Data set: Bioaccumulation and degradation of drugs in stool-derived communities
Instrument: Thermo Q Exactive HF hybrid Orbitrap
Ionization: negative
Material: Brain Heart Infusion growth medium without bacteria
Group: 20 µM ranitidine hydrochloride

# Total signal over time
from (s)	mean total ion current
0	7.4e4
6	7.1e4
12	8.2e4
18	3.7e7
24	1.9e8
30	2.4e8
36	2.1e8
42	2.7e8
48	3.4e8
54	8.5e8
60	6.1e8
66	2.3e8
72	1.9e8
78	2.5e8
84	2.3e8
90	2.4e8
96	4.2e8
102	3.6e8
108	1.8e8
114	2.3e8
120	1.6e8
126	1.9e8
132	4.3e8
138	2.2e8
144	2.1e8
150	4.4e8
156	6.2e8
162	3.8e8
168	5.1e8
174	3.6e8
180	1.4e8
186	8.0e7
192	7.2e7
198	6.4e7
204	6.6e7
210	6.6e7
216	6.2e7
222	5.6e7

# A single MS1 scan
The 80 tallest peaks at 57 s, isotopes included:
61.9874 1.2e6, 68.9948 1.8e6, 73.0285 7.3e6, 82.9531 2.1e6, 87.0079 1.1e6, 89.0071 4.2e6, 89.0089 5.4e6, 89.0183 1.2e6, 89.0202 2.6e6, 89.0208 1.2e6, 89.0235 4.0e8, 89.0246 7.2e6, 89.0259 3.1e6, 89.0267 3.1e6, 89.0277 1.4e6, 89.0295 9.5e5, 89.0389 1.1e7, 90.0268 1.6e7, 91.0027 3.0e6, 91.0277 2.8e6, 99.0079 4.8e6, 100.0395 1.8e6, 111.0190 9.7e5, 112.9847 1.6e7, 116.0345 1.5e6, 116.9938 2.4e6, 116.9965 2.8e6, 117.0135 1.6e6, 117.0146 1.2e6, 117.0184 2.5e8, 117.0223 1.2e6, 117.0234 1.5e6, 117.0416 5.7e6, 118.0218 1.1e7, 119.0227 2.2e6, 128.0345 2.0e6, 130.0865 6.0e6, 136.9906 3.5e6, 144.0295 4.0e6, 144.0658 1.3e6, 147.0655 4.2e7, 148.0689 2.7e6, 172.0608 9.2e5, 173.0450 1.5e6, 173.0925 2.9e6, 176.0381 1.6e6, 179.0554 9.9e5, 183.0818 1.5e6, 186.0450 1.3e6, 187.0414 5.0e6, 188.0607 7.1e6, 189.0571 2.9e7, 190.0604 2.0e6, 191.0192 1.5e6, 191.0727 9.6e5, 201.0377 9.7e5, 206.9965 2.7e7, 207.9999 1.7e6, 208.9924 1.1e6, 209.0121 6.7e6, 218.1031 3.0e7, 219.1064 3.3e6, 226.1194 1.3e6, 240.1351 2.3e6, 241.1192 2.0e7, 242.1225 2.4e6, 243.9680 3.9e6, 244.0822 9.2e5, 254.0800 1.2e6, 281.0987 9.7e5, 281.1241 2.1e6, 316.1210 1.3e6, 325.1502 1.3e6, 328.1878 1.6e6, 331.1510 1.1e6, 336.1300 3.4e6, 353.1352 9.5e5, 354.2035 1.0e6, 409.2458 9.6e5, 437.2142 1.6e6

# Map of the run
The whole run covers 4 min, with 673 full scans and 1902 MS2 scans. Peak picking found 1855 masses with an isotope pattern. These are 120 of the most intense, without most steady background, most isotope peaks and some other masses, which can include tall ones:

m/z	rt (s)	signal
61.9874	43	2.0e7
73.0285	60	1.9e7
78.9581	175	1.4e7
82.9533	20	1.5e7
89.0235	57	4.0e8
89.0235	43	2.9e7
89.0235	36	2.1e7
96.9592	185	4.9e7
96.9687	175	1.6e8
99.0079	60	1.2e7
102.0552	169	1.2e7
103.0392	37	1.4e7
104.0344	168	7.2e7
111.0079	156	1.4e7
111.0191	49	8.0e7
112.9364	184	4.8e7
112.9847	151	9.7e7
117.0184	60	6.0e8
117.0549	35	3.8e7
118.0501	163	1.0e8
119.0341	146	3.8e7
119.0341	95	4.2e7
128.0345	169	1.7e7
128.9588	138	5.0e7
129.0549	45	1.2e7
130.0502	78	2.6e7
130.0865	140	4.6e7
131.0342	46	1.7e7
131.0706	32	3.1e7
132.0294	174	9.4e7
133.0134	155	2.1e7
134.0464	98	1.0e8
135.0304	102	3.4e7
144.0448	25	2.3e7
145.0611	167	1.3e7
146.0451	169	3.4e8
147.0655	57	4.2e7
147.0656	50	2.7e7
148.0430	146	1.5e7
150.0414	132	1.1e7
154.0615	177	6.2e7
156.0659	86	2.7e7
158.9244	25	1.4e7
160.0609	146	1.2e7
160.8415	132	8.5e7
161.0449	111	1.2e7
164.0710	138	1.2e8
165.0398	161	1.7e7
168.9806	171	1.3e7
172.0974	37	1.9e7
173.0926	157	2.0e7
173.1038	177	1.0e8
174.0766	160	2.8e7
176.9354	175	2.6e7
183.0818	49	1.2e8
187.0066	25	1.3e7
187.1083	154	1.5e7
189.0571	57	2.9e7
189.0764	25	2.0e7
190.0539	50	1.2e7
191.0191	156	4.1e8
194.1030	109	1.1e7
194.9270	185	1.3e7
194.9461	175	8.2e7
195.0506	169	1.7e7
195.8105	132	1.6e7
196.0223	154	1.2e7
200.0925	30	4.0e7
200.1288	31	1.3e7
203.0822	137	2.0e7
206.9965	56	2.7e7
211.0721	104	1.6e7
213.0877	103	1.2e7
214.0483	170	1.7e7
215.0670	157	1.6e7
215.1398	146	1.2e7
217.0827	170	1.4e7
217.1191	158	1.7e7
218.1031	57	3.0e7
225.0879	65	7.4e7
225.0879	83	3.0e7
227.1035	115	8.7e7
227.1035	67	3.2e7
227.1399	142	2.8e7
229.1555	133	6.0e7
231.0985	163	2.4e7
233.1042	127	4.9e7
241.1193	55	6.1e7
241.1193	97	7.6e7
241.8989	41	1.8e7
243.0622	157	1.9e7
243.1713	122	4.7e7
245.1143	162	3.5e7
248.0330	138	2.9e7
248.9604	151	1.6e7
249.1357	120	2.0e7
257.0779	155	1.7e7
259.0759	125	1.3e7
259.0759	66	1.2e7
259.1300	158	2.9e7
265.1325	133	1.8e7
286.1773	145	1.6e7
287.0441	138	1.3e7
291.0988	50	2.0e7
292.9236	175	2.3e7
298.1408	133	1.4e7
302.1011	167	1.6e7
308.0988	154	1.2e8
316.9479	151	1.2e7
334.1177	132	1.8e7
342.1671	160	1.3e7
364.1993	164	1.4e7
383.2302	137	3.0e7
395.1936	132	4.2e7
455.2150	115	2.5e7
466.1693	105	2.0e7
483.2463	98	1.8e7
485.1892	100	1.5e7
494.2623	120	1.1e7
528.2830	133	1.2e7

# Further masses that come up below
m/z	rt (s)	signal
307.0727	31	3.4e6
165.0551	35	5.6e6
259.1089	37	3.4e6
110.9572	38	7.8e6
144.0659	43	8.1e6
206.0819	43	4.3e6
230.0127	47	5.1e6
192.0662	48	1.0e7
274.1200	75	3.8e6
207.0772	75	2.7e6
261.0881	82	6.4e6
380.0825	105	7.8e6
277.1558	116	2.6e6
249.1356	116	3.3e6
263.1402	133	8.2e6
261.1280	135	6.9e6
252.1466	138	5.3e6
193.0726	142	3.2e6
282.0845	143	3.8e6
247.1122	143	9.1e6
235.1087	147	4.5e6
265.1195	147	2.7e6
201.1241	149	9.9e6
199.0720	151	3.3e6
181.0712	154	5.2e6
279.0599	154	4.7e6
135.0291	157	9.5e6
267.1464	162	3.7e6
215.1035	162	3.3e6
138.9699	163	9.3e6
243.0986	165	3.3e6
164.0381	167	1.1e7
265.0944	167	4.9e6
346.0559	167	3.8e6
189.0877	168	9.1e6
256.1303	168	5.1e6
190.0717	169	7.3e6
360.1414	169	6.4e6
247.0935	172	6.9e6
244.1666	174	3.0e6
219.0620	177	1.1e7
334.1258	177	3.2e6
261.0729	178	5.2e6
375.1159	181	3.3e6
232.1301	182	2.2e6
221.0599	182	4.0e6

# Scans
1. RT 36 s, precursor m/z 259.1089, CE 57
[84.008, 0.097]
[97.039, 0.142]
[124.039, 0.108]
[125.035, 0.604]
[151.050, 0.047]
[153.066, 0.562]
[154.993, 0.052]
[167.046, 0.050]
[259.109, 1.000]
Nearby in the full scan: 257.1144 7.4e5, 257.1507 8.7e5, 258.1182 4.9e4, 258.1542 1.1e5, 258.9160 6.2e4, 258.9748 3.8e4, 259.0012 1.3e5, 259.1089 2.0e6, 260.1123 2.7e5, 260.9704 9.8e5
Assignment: Level 2: cyclo(tyrosyl-prolyl) | C14H16N2O3 | [M-H]- | O=C1C(Cc2ccc(O)cc2)N=C(O)C2CCCN12. Compound class: Organic acids and derivatives / Carboxylic acids and derivatives.
Peaks:
  259.109 precursor
  153.066 C7H9N2O2- from *C1N=C(O)C2CCCN2C1=O
  125.035 C5H5N2O2-
  124.039 C6H6NO2-
  97.039 C4H5N2O-
  84.008 C3H2NO2-

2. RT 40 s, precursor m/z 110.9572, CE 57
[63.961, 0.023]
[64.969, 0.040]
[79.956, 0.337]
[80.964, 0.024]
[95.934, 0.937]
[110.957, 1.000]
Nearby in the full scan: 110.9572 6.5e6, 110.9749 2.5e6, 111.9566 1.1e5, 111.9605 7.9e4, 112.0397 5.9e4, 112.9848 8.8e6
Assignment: [M-H]- of CH4O2S2; best candidate, uncertain: (sulfanylsulfonyl)methane, CS(=O)(=O)S. Confidence 0.53. Class: Sulfonyls.
Peaks:
  110.957 precursor
  64.969 HO2S- (CH2S lost)
Structure candidates for CH4O2S2 [M-H]-, most likely first:
  (sulfanylsulfonyl)methane, CS(=O)(=O)S (53%)
  sulfinosulfanylmethane, CSS(=O)O (14%)
  something else (33%)

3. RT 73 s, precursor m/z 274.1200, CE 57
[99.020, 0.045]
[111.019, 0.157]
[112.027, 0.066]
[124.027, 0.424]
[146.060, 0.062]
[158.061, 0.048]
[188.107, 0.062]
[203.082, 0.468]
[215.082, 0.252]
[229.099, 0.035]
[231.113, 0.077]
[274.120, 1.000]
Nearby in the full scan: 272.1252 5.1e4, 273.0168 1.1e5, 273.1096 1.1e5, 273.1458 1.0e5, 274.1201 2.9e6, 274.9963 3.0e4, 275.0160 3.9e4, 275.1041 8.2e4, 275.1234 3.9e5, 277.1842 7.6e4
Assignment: [M-H]- of C14H17N3O3; probably Cyclo(S-Phe-S-Gln), NC(=O)CCC1NC(=O)C(Cc2ccccc2)NC1=O or a near isomer. Confidence 0.71. Class: Carboxylic acids and derivatives.
Peaks:
  274.120 precursor
  231.113 C13H15N2O2- (HNCO lost)
  229.099 C13H13N2O2- (CH3NO lost)
  215.082 C12H11N2O2- (C2H5NO lost)
  203.082 C11H11N2O2- (C3H5NO lost)
  188.107 C12H14NO- (C2H2N2O2 lost)
  158.061 C10H8NO-
  146.060 C9H8NO-
  111.019 C4H3N2O2-
  99.020 C3H3N2O2-

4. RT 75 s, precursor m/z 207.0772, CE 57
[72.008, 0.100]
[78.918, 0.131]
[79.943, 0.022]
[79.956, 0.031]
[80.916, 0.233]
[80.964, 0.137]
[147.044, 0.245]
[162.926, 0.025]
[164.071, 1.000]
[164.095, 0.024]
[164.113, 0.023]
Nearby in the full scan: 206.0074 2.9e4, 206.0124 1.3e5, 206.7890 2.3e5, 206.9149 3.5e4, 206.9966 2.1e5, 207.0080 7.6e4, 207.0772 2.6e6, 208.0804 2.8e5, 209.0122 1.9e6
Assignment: Likely N-carbamoylphenylalanine, NC(=O)NC(Cc1ccccc1)C(=O)O (C10H12N2O3, [M-H]-). Confidence 0.77. Class: Carboxylic acids and derivatives.
Peaks:
  164.071 C9H10NO2- (HNCO lost)
  147.044 C9H7O2- from *C(Cc1ccccc1)C(=O)O
  72.008 C2H2NO2-
Structure candidates for C10H12N2O3 [M-H]-, most likely first:
  N-carbamoylphenylalanine, NC(=O)NC(Cc1ccccc1)C(=O)O (77%)
  something else (23%)

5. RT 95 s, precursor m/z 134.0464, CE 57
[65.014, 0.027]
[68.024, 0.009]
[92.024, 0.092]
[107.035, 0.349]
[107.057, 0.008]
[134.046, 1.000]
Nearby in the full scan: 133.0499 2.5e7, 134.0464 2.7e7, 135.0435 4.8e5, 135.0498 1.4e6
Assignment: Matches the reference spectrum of Adenine. Formula C5H5N5, ion [M-H]-, structure Nc1nc[nH]c2ncnc1-2.
Peaks:
  134.046 precursor
  107.035 C4H3N4- (HCN lost)
  92.024 C4H2N3- (CH2N2 lost)
  65.014 C3HN2- (C2H3N3 lost)

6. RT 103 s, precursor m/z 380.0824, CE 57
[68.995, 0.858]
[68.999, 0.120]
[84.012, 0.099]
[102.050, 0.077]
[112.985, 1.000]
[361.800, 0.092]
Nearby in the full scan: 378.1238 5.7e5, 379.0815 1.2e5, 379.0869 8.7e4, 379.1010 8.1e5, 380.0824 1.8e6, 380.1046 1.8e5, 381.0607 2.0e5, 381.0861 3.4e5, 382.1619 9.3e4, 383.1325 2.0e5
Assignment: Likely Adenosine, Nc1ncnc2c1ncn2C1OC(CO)C(O)C1O (C10H13N5O4, [M+CF3COO]-). Another ion of the same compound would help confirm this. Confidence 0.73.
Peaks:
  112.985 C2F3O2-
  68.995 CF3-

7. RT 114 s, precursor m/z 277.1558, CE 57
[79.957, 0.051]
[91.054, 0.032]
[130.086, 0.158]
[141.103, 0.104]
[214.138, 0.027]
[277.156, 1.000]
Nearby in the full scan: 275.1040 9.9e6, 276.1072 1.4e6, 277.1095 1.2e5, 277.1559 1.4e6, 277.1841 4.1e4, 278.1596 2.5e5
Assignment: [M-H]- of C15H22N2O3; a weak lead is H-Phe-Leu-OH, CC(C)CC(NC(=O)C(N)Cc1ccccc1)C(=O)O or something close to it. Confidence 0.66. Class: Carboxylic acids and derivatives.
Peaks:
  277.156 precursor
  141.103 C7H13N2O-
  130.086 C6H12NO2-
  91.054 C7H7-
Structure candidates for C15H22N2O3 [M-H]-, most likely first:
  H-Phe-Leu-OH, CC(C)CC(NC(=O)C(N)Cc1ccccc1)C(=O)O (17%)
  Phenylalanylisoleucine, CCC(C)C(NC(=O)C(N)Cc1ccccc1)C(=O)O (12%)
  something else (71%)

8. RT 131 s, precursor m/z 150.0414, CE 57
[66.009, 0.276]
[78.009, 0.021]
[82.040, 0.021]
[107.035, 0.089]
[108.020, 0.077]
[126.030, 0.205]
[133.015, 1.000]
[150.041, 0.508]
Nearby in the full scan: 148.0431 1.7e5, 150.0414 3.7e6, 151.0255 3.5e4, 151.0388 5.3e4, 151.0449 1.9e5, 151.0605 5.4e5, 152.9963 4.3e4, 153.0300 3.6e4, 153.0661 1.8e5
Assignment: Neutral formula C5H5N5O ([M-H]-); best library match guanine, SMILES [nH]1c(=N)nc(O)c2nc[nH]c12.
Peaks:
  150.041 precursor
  108.020 C4H2N3O- (CH2N2 lost)
  107.035 C4H3N4- (HNCO lost)
  82.040 C3H4N3- (C2N2O lost)
  78.009 C3N3- (C2H4N2O lost)

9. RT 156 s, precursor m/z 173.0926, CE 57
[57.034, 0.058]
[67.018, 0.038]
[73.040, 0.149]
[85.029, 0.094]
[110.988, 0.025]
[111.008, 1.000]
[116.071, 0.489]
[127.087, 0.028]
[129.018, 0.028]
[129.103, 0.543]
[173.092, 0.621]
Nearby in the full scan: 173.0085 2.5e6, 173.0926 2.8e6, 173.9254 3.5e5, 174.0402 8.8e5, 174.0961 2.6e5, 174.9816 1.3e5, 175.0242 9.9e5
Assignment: [M-H]- of C7H14N2O3; a weak lead is Gly-Val, CC(C)C(NC(=O)CN)C(=O)O or something close to it. Confidence 0.69. Class: Carboxylic acids and derivatives.
Peaks:
  173.092 precursor
  129.103 C6H13N2O- (CO2 lost)
  116.071 C5H10NO2- (C2H3NO lost)
  85.029 C4H5O2- (C3H8N2O lost)
  73.040 C2H5N2O-
  57.034 C3H5O-

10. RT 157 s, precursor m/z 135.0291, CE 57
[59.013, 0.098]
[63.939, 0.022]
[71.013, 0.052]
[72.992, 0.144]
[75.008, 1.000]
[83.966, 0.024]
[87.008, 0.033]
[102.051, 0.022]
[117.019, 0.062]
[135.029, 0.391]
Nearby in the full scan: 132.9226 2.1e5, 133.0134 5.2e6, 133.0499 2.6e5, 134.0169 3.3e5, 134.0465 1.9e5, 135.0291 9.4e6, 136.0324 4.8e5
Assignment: [M-H]- of Threonic acid (C4H8O5); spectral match. O=C(O)C(O)C(O)CO. Compound class: Organooxygen compounds.
Peaks:
  135.029 precursor
  117.019 C4H5O4- (H2O lost)
  87.008 C3H3O3- (CH4O2 lost)
  75.008 C2H3O3- (C2H4O2 lost)
  72.992 C2HO3- (C2H6O2 lost)
  71.013 C3H3O2- (CH2O2 + H2O lost)
  59.013 C2H3O2- acetate or sugar cross-ring ion

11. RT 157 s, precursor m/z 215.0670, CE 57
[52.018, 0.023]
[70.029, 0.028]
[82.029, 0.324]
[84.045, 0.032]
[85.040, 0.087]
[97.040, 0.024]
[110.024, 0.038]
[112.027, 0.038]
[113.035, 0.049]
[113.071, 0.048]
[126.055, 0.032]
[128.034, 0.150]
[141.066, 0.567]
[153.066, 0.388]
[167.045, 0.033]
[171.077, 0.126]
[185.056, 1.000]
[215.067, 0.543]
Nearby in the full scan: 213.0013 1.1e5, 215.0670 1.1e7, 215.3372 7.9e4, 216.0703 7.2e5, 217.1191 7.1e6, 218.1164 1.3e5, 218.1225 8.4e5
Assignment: [M-H]- of C8H12N2O5; probably O=C1CCC(C(=O)NC(CO)C(=O)O)N1 or a near isomer. Confidence 0.72.
Peaks:
  215.067 precursor
  185.056 C7H9N2O4- (CH2O lost)
  171.077 C7H11N2O3- (CO2 lost)
  153.066 C7H9N2O2- (CH2O3 lost)
  141.066 C6H9N2O2- (C2H2O3 lost)
  128.034 C5H6NO3- (C3H5NO2 lost)
  113.071 C5H9N2O-
  113.035 C4H5N2O2-
  85.040 C3H5N2O-
  82.029 C4H4NO-

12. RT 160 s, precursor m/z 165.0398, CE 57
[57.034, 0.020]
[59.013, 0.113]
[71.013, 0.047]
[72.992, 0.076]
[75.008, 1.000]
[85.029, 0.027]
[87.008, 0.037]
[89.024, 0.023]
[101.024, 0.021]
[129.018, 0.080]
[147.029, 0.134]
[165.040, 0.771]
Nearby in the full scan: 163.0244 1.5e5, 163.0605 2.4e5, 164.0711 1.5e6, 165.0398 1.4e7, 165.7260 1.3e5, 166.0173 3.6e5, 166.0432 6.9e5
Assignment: Likely Xylonic acid, O=C(O)C(O)C(O)C(O)CO (C5H10O6, [M-H]-). Confidence 0.78. Class: Organooxygen compounds.
Peaks:
  165.040 precursor
  147.029 C5H7O5- (H2O lost)
  129.018 C5H5O4- (2 H2O lost)
  75.008 C2H3O3- (C3H6O3 lost)
  72.992 C2HO3- (C3H8O3 lost)
  71.013 C3H3O2- (C2H6O4 lost)
  59.013 C2H3O2- acetate or sugar cross-ring ion
Structure candidates for C5H10O6 [M-H]-, most likely first:
  Xylonic acid, O=C(O)C(O)C(O)C(O)CO (78%)
  something else (22%)

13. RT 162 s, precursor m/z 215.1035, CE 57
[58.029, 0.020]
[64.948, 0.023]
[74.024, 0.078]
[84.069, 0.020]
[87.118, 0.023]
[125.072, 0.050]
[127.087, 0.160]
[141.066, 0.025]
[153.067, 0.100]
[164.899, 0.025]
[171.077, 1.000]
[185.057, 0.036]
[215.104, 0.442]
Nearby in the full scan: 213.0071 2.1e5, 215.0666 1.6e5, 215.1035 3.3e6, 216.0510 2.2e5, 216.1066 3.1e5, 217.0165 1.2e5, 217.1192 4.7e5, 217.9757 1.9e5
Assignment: [M-H]- of C9H16N2O4; probably prolylthreonine, CC(O)C(NC(=O)C1CCCN1)C(=O)O or a near isomer. Confidence 0.73. Class: Carboxylic acids and derivatives.
Peaks:
  215.104 precursor
  171.077 C7H11N2O3- (C2H4O lost)
  153.067 C7H9N2O2- (C2H6O2 lost)
  127.087 C6H11N2O- (C3H4O3 lost)
  125.072 C6H9N2O- (C3H6O3 lost)
  74.024 C2H4NO2-

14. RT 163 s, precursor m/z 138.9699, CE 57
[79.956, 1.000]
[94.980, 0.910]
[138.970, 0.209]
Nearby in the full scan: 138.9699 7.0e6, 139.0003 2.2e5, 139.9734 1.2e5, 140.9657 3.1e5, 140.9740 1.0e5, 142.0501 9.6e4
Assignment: Likely Sulfoacetic acid, O=C(O)CS(=O)(=O)O (C2H4O5S, [M-H]-). Confidence 0.80. Class: Organic sulfonic acids and derivatives.
Peaks:
  138.970 precursor
  94.980 CH3O3S- (CO2 lost)
Structure candidates for C2H4O5S [M-H]-, most likely first:
  Sulfoacetic acid, O=C(O)CS(=O)(=O)O (80%)
  something else (20%)

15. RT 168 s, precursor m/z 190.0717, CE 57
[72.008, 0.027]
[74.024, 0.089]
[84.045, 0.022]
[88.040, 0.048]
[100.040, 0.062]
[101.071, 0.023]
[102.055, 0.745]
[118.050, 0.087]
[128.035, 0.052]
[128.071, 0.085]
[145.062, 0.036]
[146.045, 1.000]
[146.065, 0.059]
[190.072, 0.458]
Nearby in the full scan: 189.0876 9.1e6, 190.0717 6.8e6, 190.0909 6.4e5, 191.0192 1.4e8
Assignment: [M-H]- of C7H13NO5; best candidate, uncertain: N-lactoylthreonine, CC(O)C(=O)NC(C(=O)O)C(C)O. Confidence 0.64. Class: Carboxylic acids and derivatives.
Peaks:
  190.072 precursor
  146.045 C5H8NO4- (C2H4O lost)
  128.071 C6H10NO2- (CH2O3 lost)
  128.035 C5H6NO3- (C2H6O2 lost)
  118.050 C4H8NO3- (C3H4O2 lost)
  102.055 C4H8NO2- (C3H4O3 lost)
  100.040 C4H6NO2- (C3H6O3 lost)
  88.040 C3H6NO2-
  74.024 C2H4NO2-
Structure candidates for C7H13NO5 [M-H]-, most likely first:
  N-lactoylthreonine, CC(O)C(=O)NC(C(=O)O)C(C)O (64%)
  something else (36%)

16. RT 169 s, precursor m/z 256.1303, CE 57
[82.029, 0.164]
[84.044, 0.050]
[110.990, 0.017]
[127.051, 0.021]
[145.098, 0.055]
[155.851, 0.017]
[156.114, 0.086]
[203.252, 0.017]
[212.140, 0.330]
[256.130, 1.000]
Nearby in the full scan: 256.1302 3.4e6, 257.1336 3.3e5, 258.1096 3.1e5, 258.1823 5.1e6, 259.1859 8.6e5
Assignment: [M-H]- of C11H19N3O4; probably PyroGlu-Lys, NCCCCC(NC(=O)C1CCC(=O)N1)C(=O)O or a near isomer. Confidence 0.70. Class: Carboxylic acids and derivatives.
Peaks:
  256.130 precursor
  212.140 C10H18N3O2- (CO2 lost)
  156.114 C7H14N3O-
  145.098 C6H13N2O2-
  127.051 C5H7N2O2-
  84.044 C4H6NO-
  82.029 C4H4NO-

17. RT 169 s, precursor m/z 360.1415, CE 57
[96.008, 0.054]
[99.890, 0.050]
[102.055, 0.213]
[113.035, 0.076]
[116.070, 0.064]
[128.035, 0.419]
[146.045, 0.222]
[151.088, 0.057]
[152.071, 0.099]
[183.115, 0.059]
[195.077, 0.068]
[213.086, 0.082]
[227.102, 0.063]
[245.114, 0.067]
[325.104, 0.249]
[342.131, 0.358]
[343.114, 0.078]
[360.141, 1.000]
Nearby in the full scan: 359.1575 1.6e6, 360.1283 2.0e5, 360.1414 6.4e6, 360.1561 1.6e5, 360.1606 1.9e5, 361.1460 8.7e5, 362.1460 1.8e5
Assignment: [M-H]- of C14H23N3O8; a weak lead is Asp-Val-Glu, CC(C)C(NC(=O)C(N)CC(=O)O)C(=O)NC(CCC(=O)O)C(=O)O or something close to it. Confidence 0.69. Class: Polypeptides.
Peaks:
  360.141 precursor
  343.114 C14H19N2O8- (NH3 lost)
  342.131 C14H20N3O7- (H2O lost)
  325.104 C14H17N2O7- (H2O + NH3 lost)
  245.114 C10H17N2O5-
  227.102 C10H15N2O4-
  213.086 C9H13N2O4-
  195.077 C9H11N2O3-
  152.071 C8H10NO2-
  151.088 C8H11N2O-
  146.045 C5H8NO4-
  128.035 C5H6NO3-
  116.070 C5H10NO2-
  113.035 C4H5N2O2-
  102.055 C4H8NO2-
  96.008 C4H2NO2-

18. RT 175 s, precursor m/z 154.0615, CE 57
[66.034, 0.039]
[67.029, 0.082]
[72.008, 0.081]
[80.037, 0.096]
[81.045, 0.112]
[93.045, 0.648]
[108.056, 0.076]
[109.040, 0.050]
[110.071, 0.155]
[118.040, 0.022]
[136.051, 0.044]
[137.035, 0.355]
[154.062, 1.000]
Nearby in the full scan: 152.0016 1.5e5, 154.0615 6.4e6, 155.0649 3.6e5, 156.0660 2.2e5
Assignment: [M-H]- of histidine (C6H9N3O2); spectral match. C(c1cnc[nH]1)C(N)C(=O)O. Compound class: Organic acids and derivatives / Carboxylic acids and derivatives.
Peaks:
  154.062 precursor
  137.035 C6H5N2O2- (NH3 lost)
  136.051 C6H6N3O- (H2O lost)
  118.040 C6H4N3- (2 H2O lost)
  110.071 C5H8N3- (CO2 lost)
  109.040 C5H5N2O- (CH3NO lost)
  108.056 C5H6N3- (CH2O2 lost)
  93.045 C5H5N2- (CH3NO2 lost)
  81.045 C4H5N2- from *Cc1cnc[nH]1
  72.008 C2H2NO2- (C4H6N2 lost)
  67.029 C3H3N2- (C3H5NO2 lost)
  66.034 C4H4N- (C2H4N2O2 lost)

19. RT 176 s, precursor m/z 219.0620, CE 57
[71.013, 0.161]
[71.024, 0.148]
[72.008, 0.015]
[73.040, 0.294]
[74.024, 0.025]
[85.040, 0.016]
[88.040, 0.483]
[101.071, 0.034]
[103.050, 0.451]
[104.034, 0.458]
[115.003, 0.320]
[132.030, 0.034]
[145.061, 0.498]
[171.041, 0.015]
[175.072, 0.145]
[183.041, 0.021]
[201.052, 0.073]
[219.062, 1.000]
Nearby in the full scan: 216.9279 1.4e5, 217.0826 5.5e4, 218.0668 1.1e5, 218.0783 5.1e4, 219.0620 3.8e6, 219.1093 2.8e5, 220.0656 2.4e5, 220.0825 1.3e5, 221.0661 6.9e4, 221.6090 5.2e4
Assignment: [M-H]- of C7H12N2O6; a weak lead is H-ser-asp-oh, NC(CO)C(=O)NC(CC(=O)O)C(=O)O or something close to it. Confidence 0.63.
Peaks:
  219.062 precursor
  201.052 C7H9N2O5- (H2O lost)
  183.041 C7H7N2O4- (2 H2O lost)
  175.072 C6H11N2O4- (CO2 lost)
  145.061 C5H9N2O3- (C2H2O3 lost)
  132.030 C4H6NO4- (C3H5NO2 lost)
  115.003 C4H3O4-
  104.034 C3H6NO3-
  103.050 C3H7N2O2-
  101.071 C4H9N2O-
  88.040 C3H6NO2-
  74.024 C2H4NO2-
  73.040 C2H5N2O-
  71.024 C2H3N2O-
  71.013 C3H3O2-

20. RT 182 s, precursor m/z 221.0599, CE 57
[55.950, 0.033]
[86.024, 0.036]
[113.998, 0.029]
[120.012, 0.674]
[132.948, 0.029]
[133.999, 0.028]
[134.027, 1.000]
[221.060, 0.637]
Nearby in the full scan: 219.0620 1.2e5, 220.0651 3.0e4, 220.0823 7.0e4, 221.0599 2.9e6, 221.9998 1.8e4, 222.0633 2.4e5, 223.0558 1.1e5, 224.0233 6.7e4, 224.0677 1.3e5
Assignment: Cystathionine, NC(CCSCC(N)C(=O)O)C(=O)O; C7H14N2O4S, [M-H]-. No standard was run. Confidence 0.96. Class: Carboxylic acids and derivatives.
Peaks:
  221.060 precursor
  134.027 C4H8NO2S- (C3H5NO2 lost)
  120.012 C3H6NO2S-
Structure candidates for C7H14N2O4S [M-H]-, most likely first:
  Cystathionine, NC(CCSCC(N)C(=O)O)C(=O)O (96%)
  something else (4%)

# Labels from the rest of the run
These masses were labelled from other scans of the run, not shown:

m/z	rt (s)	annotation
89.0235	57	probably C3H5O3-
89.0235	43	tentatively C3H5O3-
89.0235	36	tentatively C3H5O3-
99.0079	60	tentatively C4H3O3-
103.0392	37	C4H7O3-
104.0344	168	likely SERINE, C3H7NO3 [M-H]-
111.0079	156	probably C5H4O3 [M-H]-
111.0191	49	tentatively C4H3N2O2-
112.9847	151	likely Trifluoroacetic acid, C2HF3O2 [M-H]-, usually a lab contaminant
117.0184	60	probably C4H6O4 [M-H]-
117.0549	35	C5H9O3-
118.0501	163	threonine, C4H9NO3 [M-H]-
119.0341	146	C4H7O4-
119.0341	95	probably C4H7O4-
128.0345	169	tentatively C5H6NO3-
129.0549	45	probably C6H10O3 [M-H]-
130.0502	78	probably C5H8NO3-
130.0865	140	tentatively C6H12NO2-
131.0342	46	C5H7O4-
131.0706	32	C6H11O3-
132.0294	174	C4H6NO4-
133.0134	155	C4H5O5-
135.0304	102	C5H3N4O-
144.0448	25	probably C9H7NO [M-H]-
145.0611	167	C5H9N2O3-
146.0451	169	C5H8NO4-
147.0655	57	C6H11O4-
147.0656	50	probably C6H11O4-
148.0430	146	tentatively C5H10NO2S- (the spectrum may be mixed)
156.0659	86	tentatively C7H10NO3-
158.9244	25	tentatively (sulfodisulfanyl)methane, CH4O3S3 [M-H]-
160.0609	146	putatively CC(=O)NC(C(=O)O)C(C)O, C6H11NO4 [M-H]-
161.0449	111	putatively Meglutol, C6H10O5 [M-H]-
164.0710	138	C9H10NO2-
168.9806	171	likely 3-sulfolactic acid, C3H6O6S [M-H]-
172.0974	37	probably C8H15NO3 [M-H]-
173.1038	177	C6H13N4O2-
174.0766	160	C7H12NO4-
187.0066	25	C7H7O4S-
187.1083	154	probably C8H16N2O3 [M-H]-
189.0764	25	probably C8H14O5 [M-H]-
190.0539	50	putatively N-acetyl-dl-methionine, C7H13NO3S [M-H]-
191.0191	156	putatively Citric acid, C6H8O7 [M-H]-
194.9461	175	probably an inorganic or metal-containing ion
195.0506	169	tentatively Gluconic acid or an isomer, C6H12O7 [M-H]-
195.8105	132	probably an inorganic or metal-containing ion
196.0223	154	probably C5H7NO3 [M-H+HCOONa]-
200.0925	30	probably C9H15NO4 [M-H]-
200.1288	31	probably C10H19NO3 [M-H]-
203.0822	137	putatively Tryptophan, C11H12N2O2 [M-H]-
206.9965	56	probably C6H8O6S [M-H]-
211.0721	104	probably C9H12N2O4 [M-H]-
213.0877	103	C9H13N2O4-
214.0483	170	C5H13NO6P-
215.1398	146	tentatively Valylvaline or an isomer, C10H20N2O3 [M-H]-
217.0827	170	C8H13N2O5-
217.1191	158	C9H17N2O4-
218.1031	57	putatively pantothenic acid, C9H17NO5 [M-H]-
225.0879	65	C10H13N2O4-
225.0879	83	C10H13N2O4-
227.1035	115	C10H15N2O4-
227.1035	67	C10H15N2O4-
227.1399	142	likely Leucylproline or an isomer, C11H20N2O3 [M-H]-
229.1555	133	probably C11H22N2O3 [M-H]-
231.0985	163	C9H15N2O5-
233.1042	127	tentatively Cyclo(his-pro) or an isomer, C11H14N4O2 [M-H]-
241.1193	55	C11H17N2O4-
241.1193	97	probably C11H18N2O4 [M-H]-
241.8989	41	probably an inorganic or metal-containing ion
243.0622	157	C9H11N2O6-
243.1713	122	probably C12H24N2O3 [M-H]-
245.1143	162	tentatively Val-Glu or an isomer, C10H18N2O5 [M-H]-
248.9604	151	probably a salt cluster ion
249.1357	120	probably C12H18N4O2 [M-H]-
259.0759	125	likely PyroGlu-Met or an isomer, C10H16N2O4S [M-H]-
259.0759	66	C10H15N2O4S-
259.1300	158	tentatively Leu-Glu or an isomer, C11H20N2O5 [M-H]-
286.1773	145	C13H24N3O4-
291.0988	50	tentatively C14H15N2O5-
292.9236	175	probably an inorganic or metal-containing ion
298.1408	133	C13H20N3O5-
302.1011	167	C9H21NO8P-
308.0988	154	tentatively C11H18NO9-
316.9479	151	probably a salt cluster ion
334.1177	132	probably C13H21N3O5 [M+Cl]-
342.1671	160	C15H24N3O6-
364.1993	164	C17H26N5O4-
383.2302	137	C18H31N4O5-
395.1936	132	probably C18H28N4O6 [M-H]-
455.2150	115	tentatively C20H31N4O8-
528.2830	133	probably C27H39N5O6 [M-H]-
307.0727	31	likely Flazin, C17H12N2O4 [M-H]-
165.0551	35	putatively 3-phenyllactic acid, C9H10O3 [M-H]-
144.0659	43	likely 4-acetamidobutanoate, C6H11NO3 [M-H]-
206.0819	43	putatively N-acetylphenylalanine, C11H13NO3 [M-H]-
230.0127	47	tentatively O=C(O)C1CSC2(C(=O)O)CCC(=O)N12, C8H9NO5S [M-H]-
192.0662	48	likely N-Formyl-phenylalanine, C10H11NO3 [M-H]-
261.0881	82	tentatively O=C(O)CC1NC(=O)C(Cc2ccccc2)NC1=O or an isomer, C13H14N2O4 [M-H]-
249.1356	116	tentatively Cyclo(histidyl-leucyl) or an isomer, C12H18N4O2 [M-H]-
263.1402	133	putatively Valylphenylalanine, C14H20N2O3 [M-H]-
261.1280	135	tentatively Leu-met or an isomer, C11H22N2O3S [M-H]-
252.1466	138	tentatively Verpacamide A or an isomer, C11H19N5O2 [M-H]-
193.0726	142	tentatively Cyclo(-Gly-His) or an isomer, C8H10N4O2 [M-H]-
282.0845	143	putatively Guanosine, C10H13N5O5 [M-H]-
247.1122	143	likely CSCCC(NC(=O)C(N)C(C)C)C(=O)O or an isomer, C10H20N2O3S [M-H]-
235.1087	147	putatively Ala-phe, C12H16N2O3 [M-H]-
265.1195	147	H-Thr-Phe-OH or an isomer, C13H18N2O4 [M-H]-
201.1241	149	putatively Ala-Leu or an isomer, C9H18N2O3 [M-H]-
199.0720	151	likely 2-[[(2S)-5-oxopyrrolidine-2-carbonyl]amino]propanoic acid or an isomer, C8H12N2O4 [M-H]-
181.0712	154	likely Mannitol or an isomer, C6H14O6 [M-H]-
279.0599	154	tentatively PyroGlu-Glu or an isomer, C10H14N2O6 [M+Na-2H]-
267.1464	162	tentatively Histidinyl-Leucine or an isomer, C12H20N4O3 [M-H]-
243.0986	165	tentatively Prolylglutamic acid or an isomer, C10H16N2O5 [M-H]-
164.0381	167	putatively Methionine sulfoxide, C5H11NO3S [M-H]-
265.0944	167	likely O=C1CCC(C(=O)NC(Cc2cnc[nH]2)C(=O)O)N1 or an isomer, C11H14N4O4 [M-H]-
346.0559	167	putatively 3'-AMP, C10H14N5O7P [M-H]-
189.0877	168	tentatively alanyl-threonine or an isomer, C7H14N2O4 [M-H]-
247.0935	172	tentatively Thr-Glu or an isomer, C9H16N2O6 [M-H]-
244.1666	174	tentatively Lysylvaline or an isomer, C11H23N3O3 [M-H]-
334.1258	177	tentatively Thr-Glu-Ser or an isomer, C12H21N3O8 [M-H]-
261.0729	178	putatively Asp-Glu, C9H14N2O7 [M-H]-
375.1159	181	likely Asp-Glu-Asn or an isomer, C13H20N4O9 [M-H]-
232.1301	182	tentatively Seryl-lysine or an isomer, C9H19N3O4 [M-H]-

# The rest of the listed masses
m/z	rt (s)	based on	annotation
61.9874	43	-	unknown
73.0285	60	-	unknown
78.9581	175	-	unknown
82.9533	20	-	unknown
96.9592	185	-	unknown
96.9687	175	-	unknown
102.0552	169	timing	probably an in-source fragment of the molecule that gives 190.0717 (tentatively N-lactoylthreonine)
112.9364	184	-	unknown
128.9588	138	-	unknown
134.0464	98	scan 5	putatively Adenine, C5H5N5 [M-H]-
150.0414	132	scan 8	putatively guanine, C5H5N5O [M-H]-
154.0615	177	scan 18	putatively histidine, C6H9N3O2 [M-H]-
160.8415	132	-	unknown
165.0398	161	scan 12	likely Xylonic acid, C5H10O6 [M-H]-
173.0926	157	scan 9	tentatively Gly-Val or an isomer, C7H14N2O3 [M-H]-
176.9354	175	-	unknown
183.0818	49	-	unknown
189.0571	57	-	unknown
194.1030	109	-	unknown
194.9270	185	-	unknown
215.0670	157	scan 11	likely O=C1CCC(C(=O)NC(CO)C(=O)O)N1 or an isomer, C8H12N2O5 [M-H]-
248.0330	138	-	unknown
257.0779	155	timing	probably [M-H]- of the molecule that gives 279.0599 (tentatively PyroGlu-Glu or an isomer)
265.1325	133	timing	probably [M+Cl]- of the molecule that gives 229.1555 (C11H22N2O3)
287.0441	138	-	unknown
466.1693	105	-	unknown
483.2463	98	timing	probably [2M-H]- of the molecule that gives 241.1193 (C11H18N2O4)
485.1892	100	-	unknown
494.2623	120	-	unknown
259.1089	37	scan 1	putatively cyclo(tyrosyl-prolyl), C14H16N2O3 [M-H]-
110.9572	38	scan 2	tentatively (sulfanylsulfonyl)methane, CH4O2S2 [M-H]-
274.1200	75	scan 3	likely Cyclo(S-Phe-S-Gln) or an isomer, C14H17N3O3 [M-H]-
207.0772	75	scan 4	likely N-carbamoylphenylalanine, C10H12N2O3 [M-H]-
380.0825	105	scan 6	likely Adenosine, C10H13N5O4 [M+CF3COO]-
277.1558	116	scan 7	tentatively H-Phe-Leu-OH or an isomer, C15H22N2O3 [M-H]-
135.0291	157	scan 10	putatively Threonic acid, C4H8O5 [M-H]-
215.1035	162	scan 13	likely prolylthreonine or an isomer, C9H16N2O4 [M-H]-
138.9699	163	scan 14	likely Sulfoacetic acid, C2H4O5S [M-H]-
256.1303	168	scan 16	likely PyroGlu-Lys or an isomer, C11H19N3O4 [M-H]-
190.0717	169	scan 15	tentatively N-lactoylthreonine, C7H13NO5 [M-H]-
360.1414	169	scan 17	tentatively Asp-Val-Glu or an isomer, C14H23N3O8 [M-H]-
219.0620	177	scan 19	tentatively H-ser-asp-oh or an isomer, C7H12N2O6 [M-H]-
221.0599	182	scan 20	Cystathionine, C7H14N2O4S [M-H]-

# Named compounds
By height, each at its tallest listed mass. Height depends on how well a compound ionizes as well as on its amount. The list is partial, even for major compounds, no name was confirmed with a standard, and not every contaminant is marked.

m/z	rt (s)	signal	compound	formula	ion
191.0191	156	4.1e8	putatively Citric acid	C6H8O7	[M-H]-
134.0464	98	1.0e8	putatively Adenine	C5H5N5	[M-H]-
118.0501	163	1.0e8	threonine	C4H9NO3	[M-H]-
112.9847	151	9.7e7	likely Trifluoroacetic acid, usually a lab contaminant	C2HF3O2	[M-H]-
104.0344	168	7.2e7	likely SERINE	C3H7NO3	[M-H]-
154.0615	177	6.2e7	putatively histidine	C6H9N3O2	[M-H]-
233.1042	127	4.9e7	tentatively Cyclo(his-pro) or an isomer	C11H14N4O2	[M-H]-
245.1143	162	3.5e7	tentatively Val-Glu or an isomer	C10H18N2O5	[M-H]-
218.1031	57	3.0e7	putatively pantothenic acid	C9H17NO5	[M-H]-
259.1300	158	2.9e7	tentatively Leu-Glu or an isomer	C11H20N2O5	[M-H]-
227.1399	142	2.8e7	likely Leucylproline or an isomer	C11H20N2O3	[M-H]-
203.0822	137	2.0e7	putatively Tryptophan	C11H12N2O2	[M-H]-
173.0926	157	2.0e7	tentatively Gly-Val or an isomer	C7H14N2O3	[M-H]-
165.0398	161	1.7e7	likely Xylonic acid	C5H10O6	[M-H]-
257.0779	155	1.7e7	tentatively PyroGlu-Glu or an isomer	C10H14N2O6	probably [M-H]-
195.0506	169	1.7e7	tentatively Gluconic acid or an isomer	C6H12O7	[M-H]-
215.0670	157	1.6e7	likely O=C1CCC(C(=O)NC(CO)C(=O)O)N1 or an isomer	C8H12N2O5	[M-H]-
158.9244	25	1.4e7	tentatively (sulfodisulfanyl)methane	CH4O3S3	[M-H]-
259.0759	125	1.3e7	likely PyroGlu-Met or an isomer	C10H16N2O4S	[M-H]-
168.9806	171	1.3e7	likely 3-sulfolactic acid	C3H6O6S	[M-H]-
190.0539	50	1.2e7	putatively N-acetyl-dl-methionine	C7H13NO3S	[M-H]-
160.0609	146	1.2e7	putatively CC(=O)NC(C(=O)O)C(C)O	C6H11NO4	[M-H]-
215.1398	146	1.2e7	tentatively Valylvaline or an isomer	C10H20N2O3	[M-H]-
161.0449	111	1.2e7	putatively Meglutol	C6H10O5	[M-H]-
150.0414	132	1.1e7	putatively guanine	C5H5N5O	[M-H]-
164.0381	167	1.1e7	putatively Methionine sulfoxide	C5H11NO3S	[M-H]-
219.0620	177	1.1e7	tentatively H-ser-asp-oh or an isomer	C7H12N2O6	[M-H]-
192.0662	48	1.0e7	likely N-Formyl-phenylalanine	C10H11NO3	[M-H]-
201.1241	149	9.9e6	putatively Ala-Leu or an isomer	C9H18N2O3	[M-H]-
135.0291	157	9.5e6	putatively Threonic acid	C4H8O5	[M-H]-
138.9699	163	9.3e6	likely Sulfoacetic acid	C2H4O5S	[M-H]-
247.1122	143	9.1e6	likely CSCCC(NC(=O)C(N)C(C)C)C(=O)O or an isomer	C10H20N2O3S	[M-H]-
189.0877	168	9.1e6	tentatively alanyl-threonine or an isomer	C7H14N2O4	[M-H]-
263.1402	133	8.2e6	putatively Valylphenylalanine	C14H20N2O3	[M-H]-
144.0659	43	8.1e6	likely 4-acetamidobutanoate	C6H11NO3	[M-H]-
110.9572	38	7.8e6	tentatively (sulfanylsulfonyl)methane	CH4O2S2	[M-H]-
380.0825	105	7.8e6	likely Adenosine	C10H13N5O4	[M+CF3COO]-
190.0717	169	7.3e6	tentatively N-lactoylthreonine	C7H13NO5	[M-H]-
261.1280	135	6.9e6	tentatively Leu-met or an isomer	C11H22N2O3S	[M-H]-
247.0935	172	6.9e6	tentatively Thr-Glu or an isomer	C9H16N2O6	[M-H]-
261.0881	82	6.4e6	tentatively O=C(O)CC1NC(=O)C(Cc2ccccc2)NC1=O or an isomer	C13H14N2O4	[M-H]-
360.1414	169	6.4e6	tentatively Asp-Val-Glu or an isomer	C14H23N3O8	[M-H]-
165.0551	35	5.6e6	putatively 3-phenyllactic acid	C9H10O3	[M-H]-
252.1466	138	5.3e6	tentatively Verpacamide A or an isomer	C11H19N5O2	[M-H]-
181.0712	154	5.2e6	likely Mannitol or an isomer	C6H14O6	[M-H]-
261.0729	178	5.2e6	putatively Asp-Glu	C9H14N2O7	[M-H]-
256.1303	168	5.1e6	likely PyroGlu-Lys or an isomer	C11H19N3O4	[M-H]-
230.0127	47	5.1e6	tentatively O=C(O)C1CSC2(C(=O)O)CCC(=O)N12	C8H9NO5S	[M-H]-
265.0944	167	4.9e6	likely O=C1CCC(C(=O)NC(Cc2cnc[nH]2)C(=O)O)N1 or an isomer	C11H14N4O4	[M-H]-
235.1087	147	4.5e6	putatively Ala-phe	C12H16N2O3	[M-H]-
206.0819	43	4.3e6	putatively N-acetylphenylalanine	C11H13NO3	[M-H]-
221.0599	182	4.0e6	Cystathionine	C7H14N2O4S	[M-H]-
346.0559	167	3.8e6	putatively 3'-AMP	C10H14N5O7P	[M-H]-
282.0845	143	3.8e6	putatively Guanosine	C10H13N5O5	[M-H]-
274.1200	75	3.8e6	likely Cyclo(S-Phe-S-Gln) or an isomer	C14H17N3O3	[M-H]-
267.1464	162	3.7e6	tentatively Histidinyl-Leucine or an isomer	C12H20N4O3	[M-H]-
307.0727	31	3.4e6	likely Flazin	C17H12N2O4	[M-H]-
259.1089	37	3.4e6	putatively cyclo(tyrosyl-prolyl)	C14H16N2O3	[M-H]-
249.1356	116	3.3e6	tentatively Cyclo(histidyl-leucyl) or an isomer	C12H18N4O2	[M-H]-
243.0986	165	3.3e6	tentatively Prolylglutamic acid or an isomer	C10H16N2O5	[M-H]-
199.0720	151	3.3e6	likely 2-[[(2S)-5-oxopyrrolidine-2-carbonyl]amino]propanoic acid or an isomer	C8H12N2O4	[M-H]-
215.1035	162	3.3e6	likely prolylthreonine or an isomer	C9H16N2O4	[M-H]-
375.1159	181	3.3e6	likely Asp-Glu-Asn or an isomer	C13H20N4O9	[M-H]-
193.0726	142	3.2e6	tentatively Cyclo(-Gly-His) or an isomer	C8H10N4O2	[M-H]-
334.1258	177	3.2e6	tentatively Thr-Glu-Ser or an isomer	C12H21N3O8	[M-H]-
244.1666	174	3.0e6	tentatively Lysylvaline or an isomer	C11H23N3O3	[M-H]-
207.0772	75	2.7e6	likely N-carbamoylphenylalanine	C10H12N2O3	[M-H]-
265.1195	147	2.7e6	H-Thr-Phe-OH or an isomer	C13H18N2O4	[M-H]-
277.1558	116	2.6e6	tentatively H-Phe-Leu-OH or an isomer	C15H22N2O3	[M-H]-
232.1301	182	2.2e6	tentatively Seryl-lysine or an isomer	C9H19N3O4	[M-H]-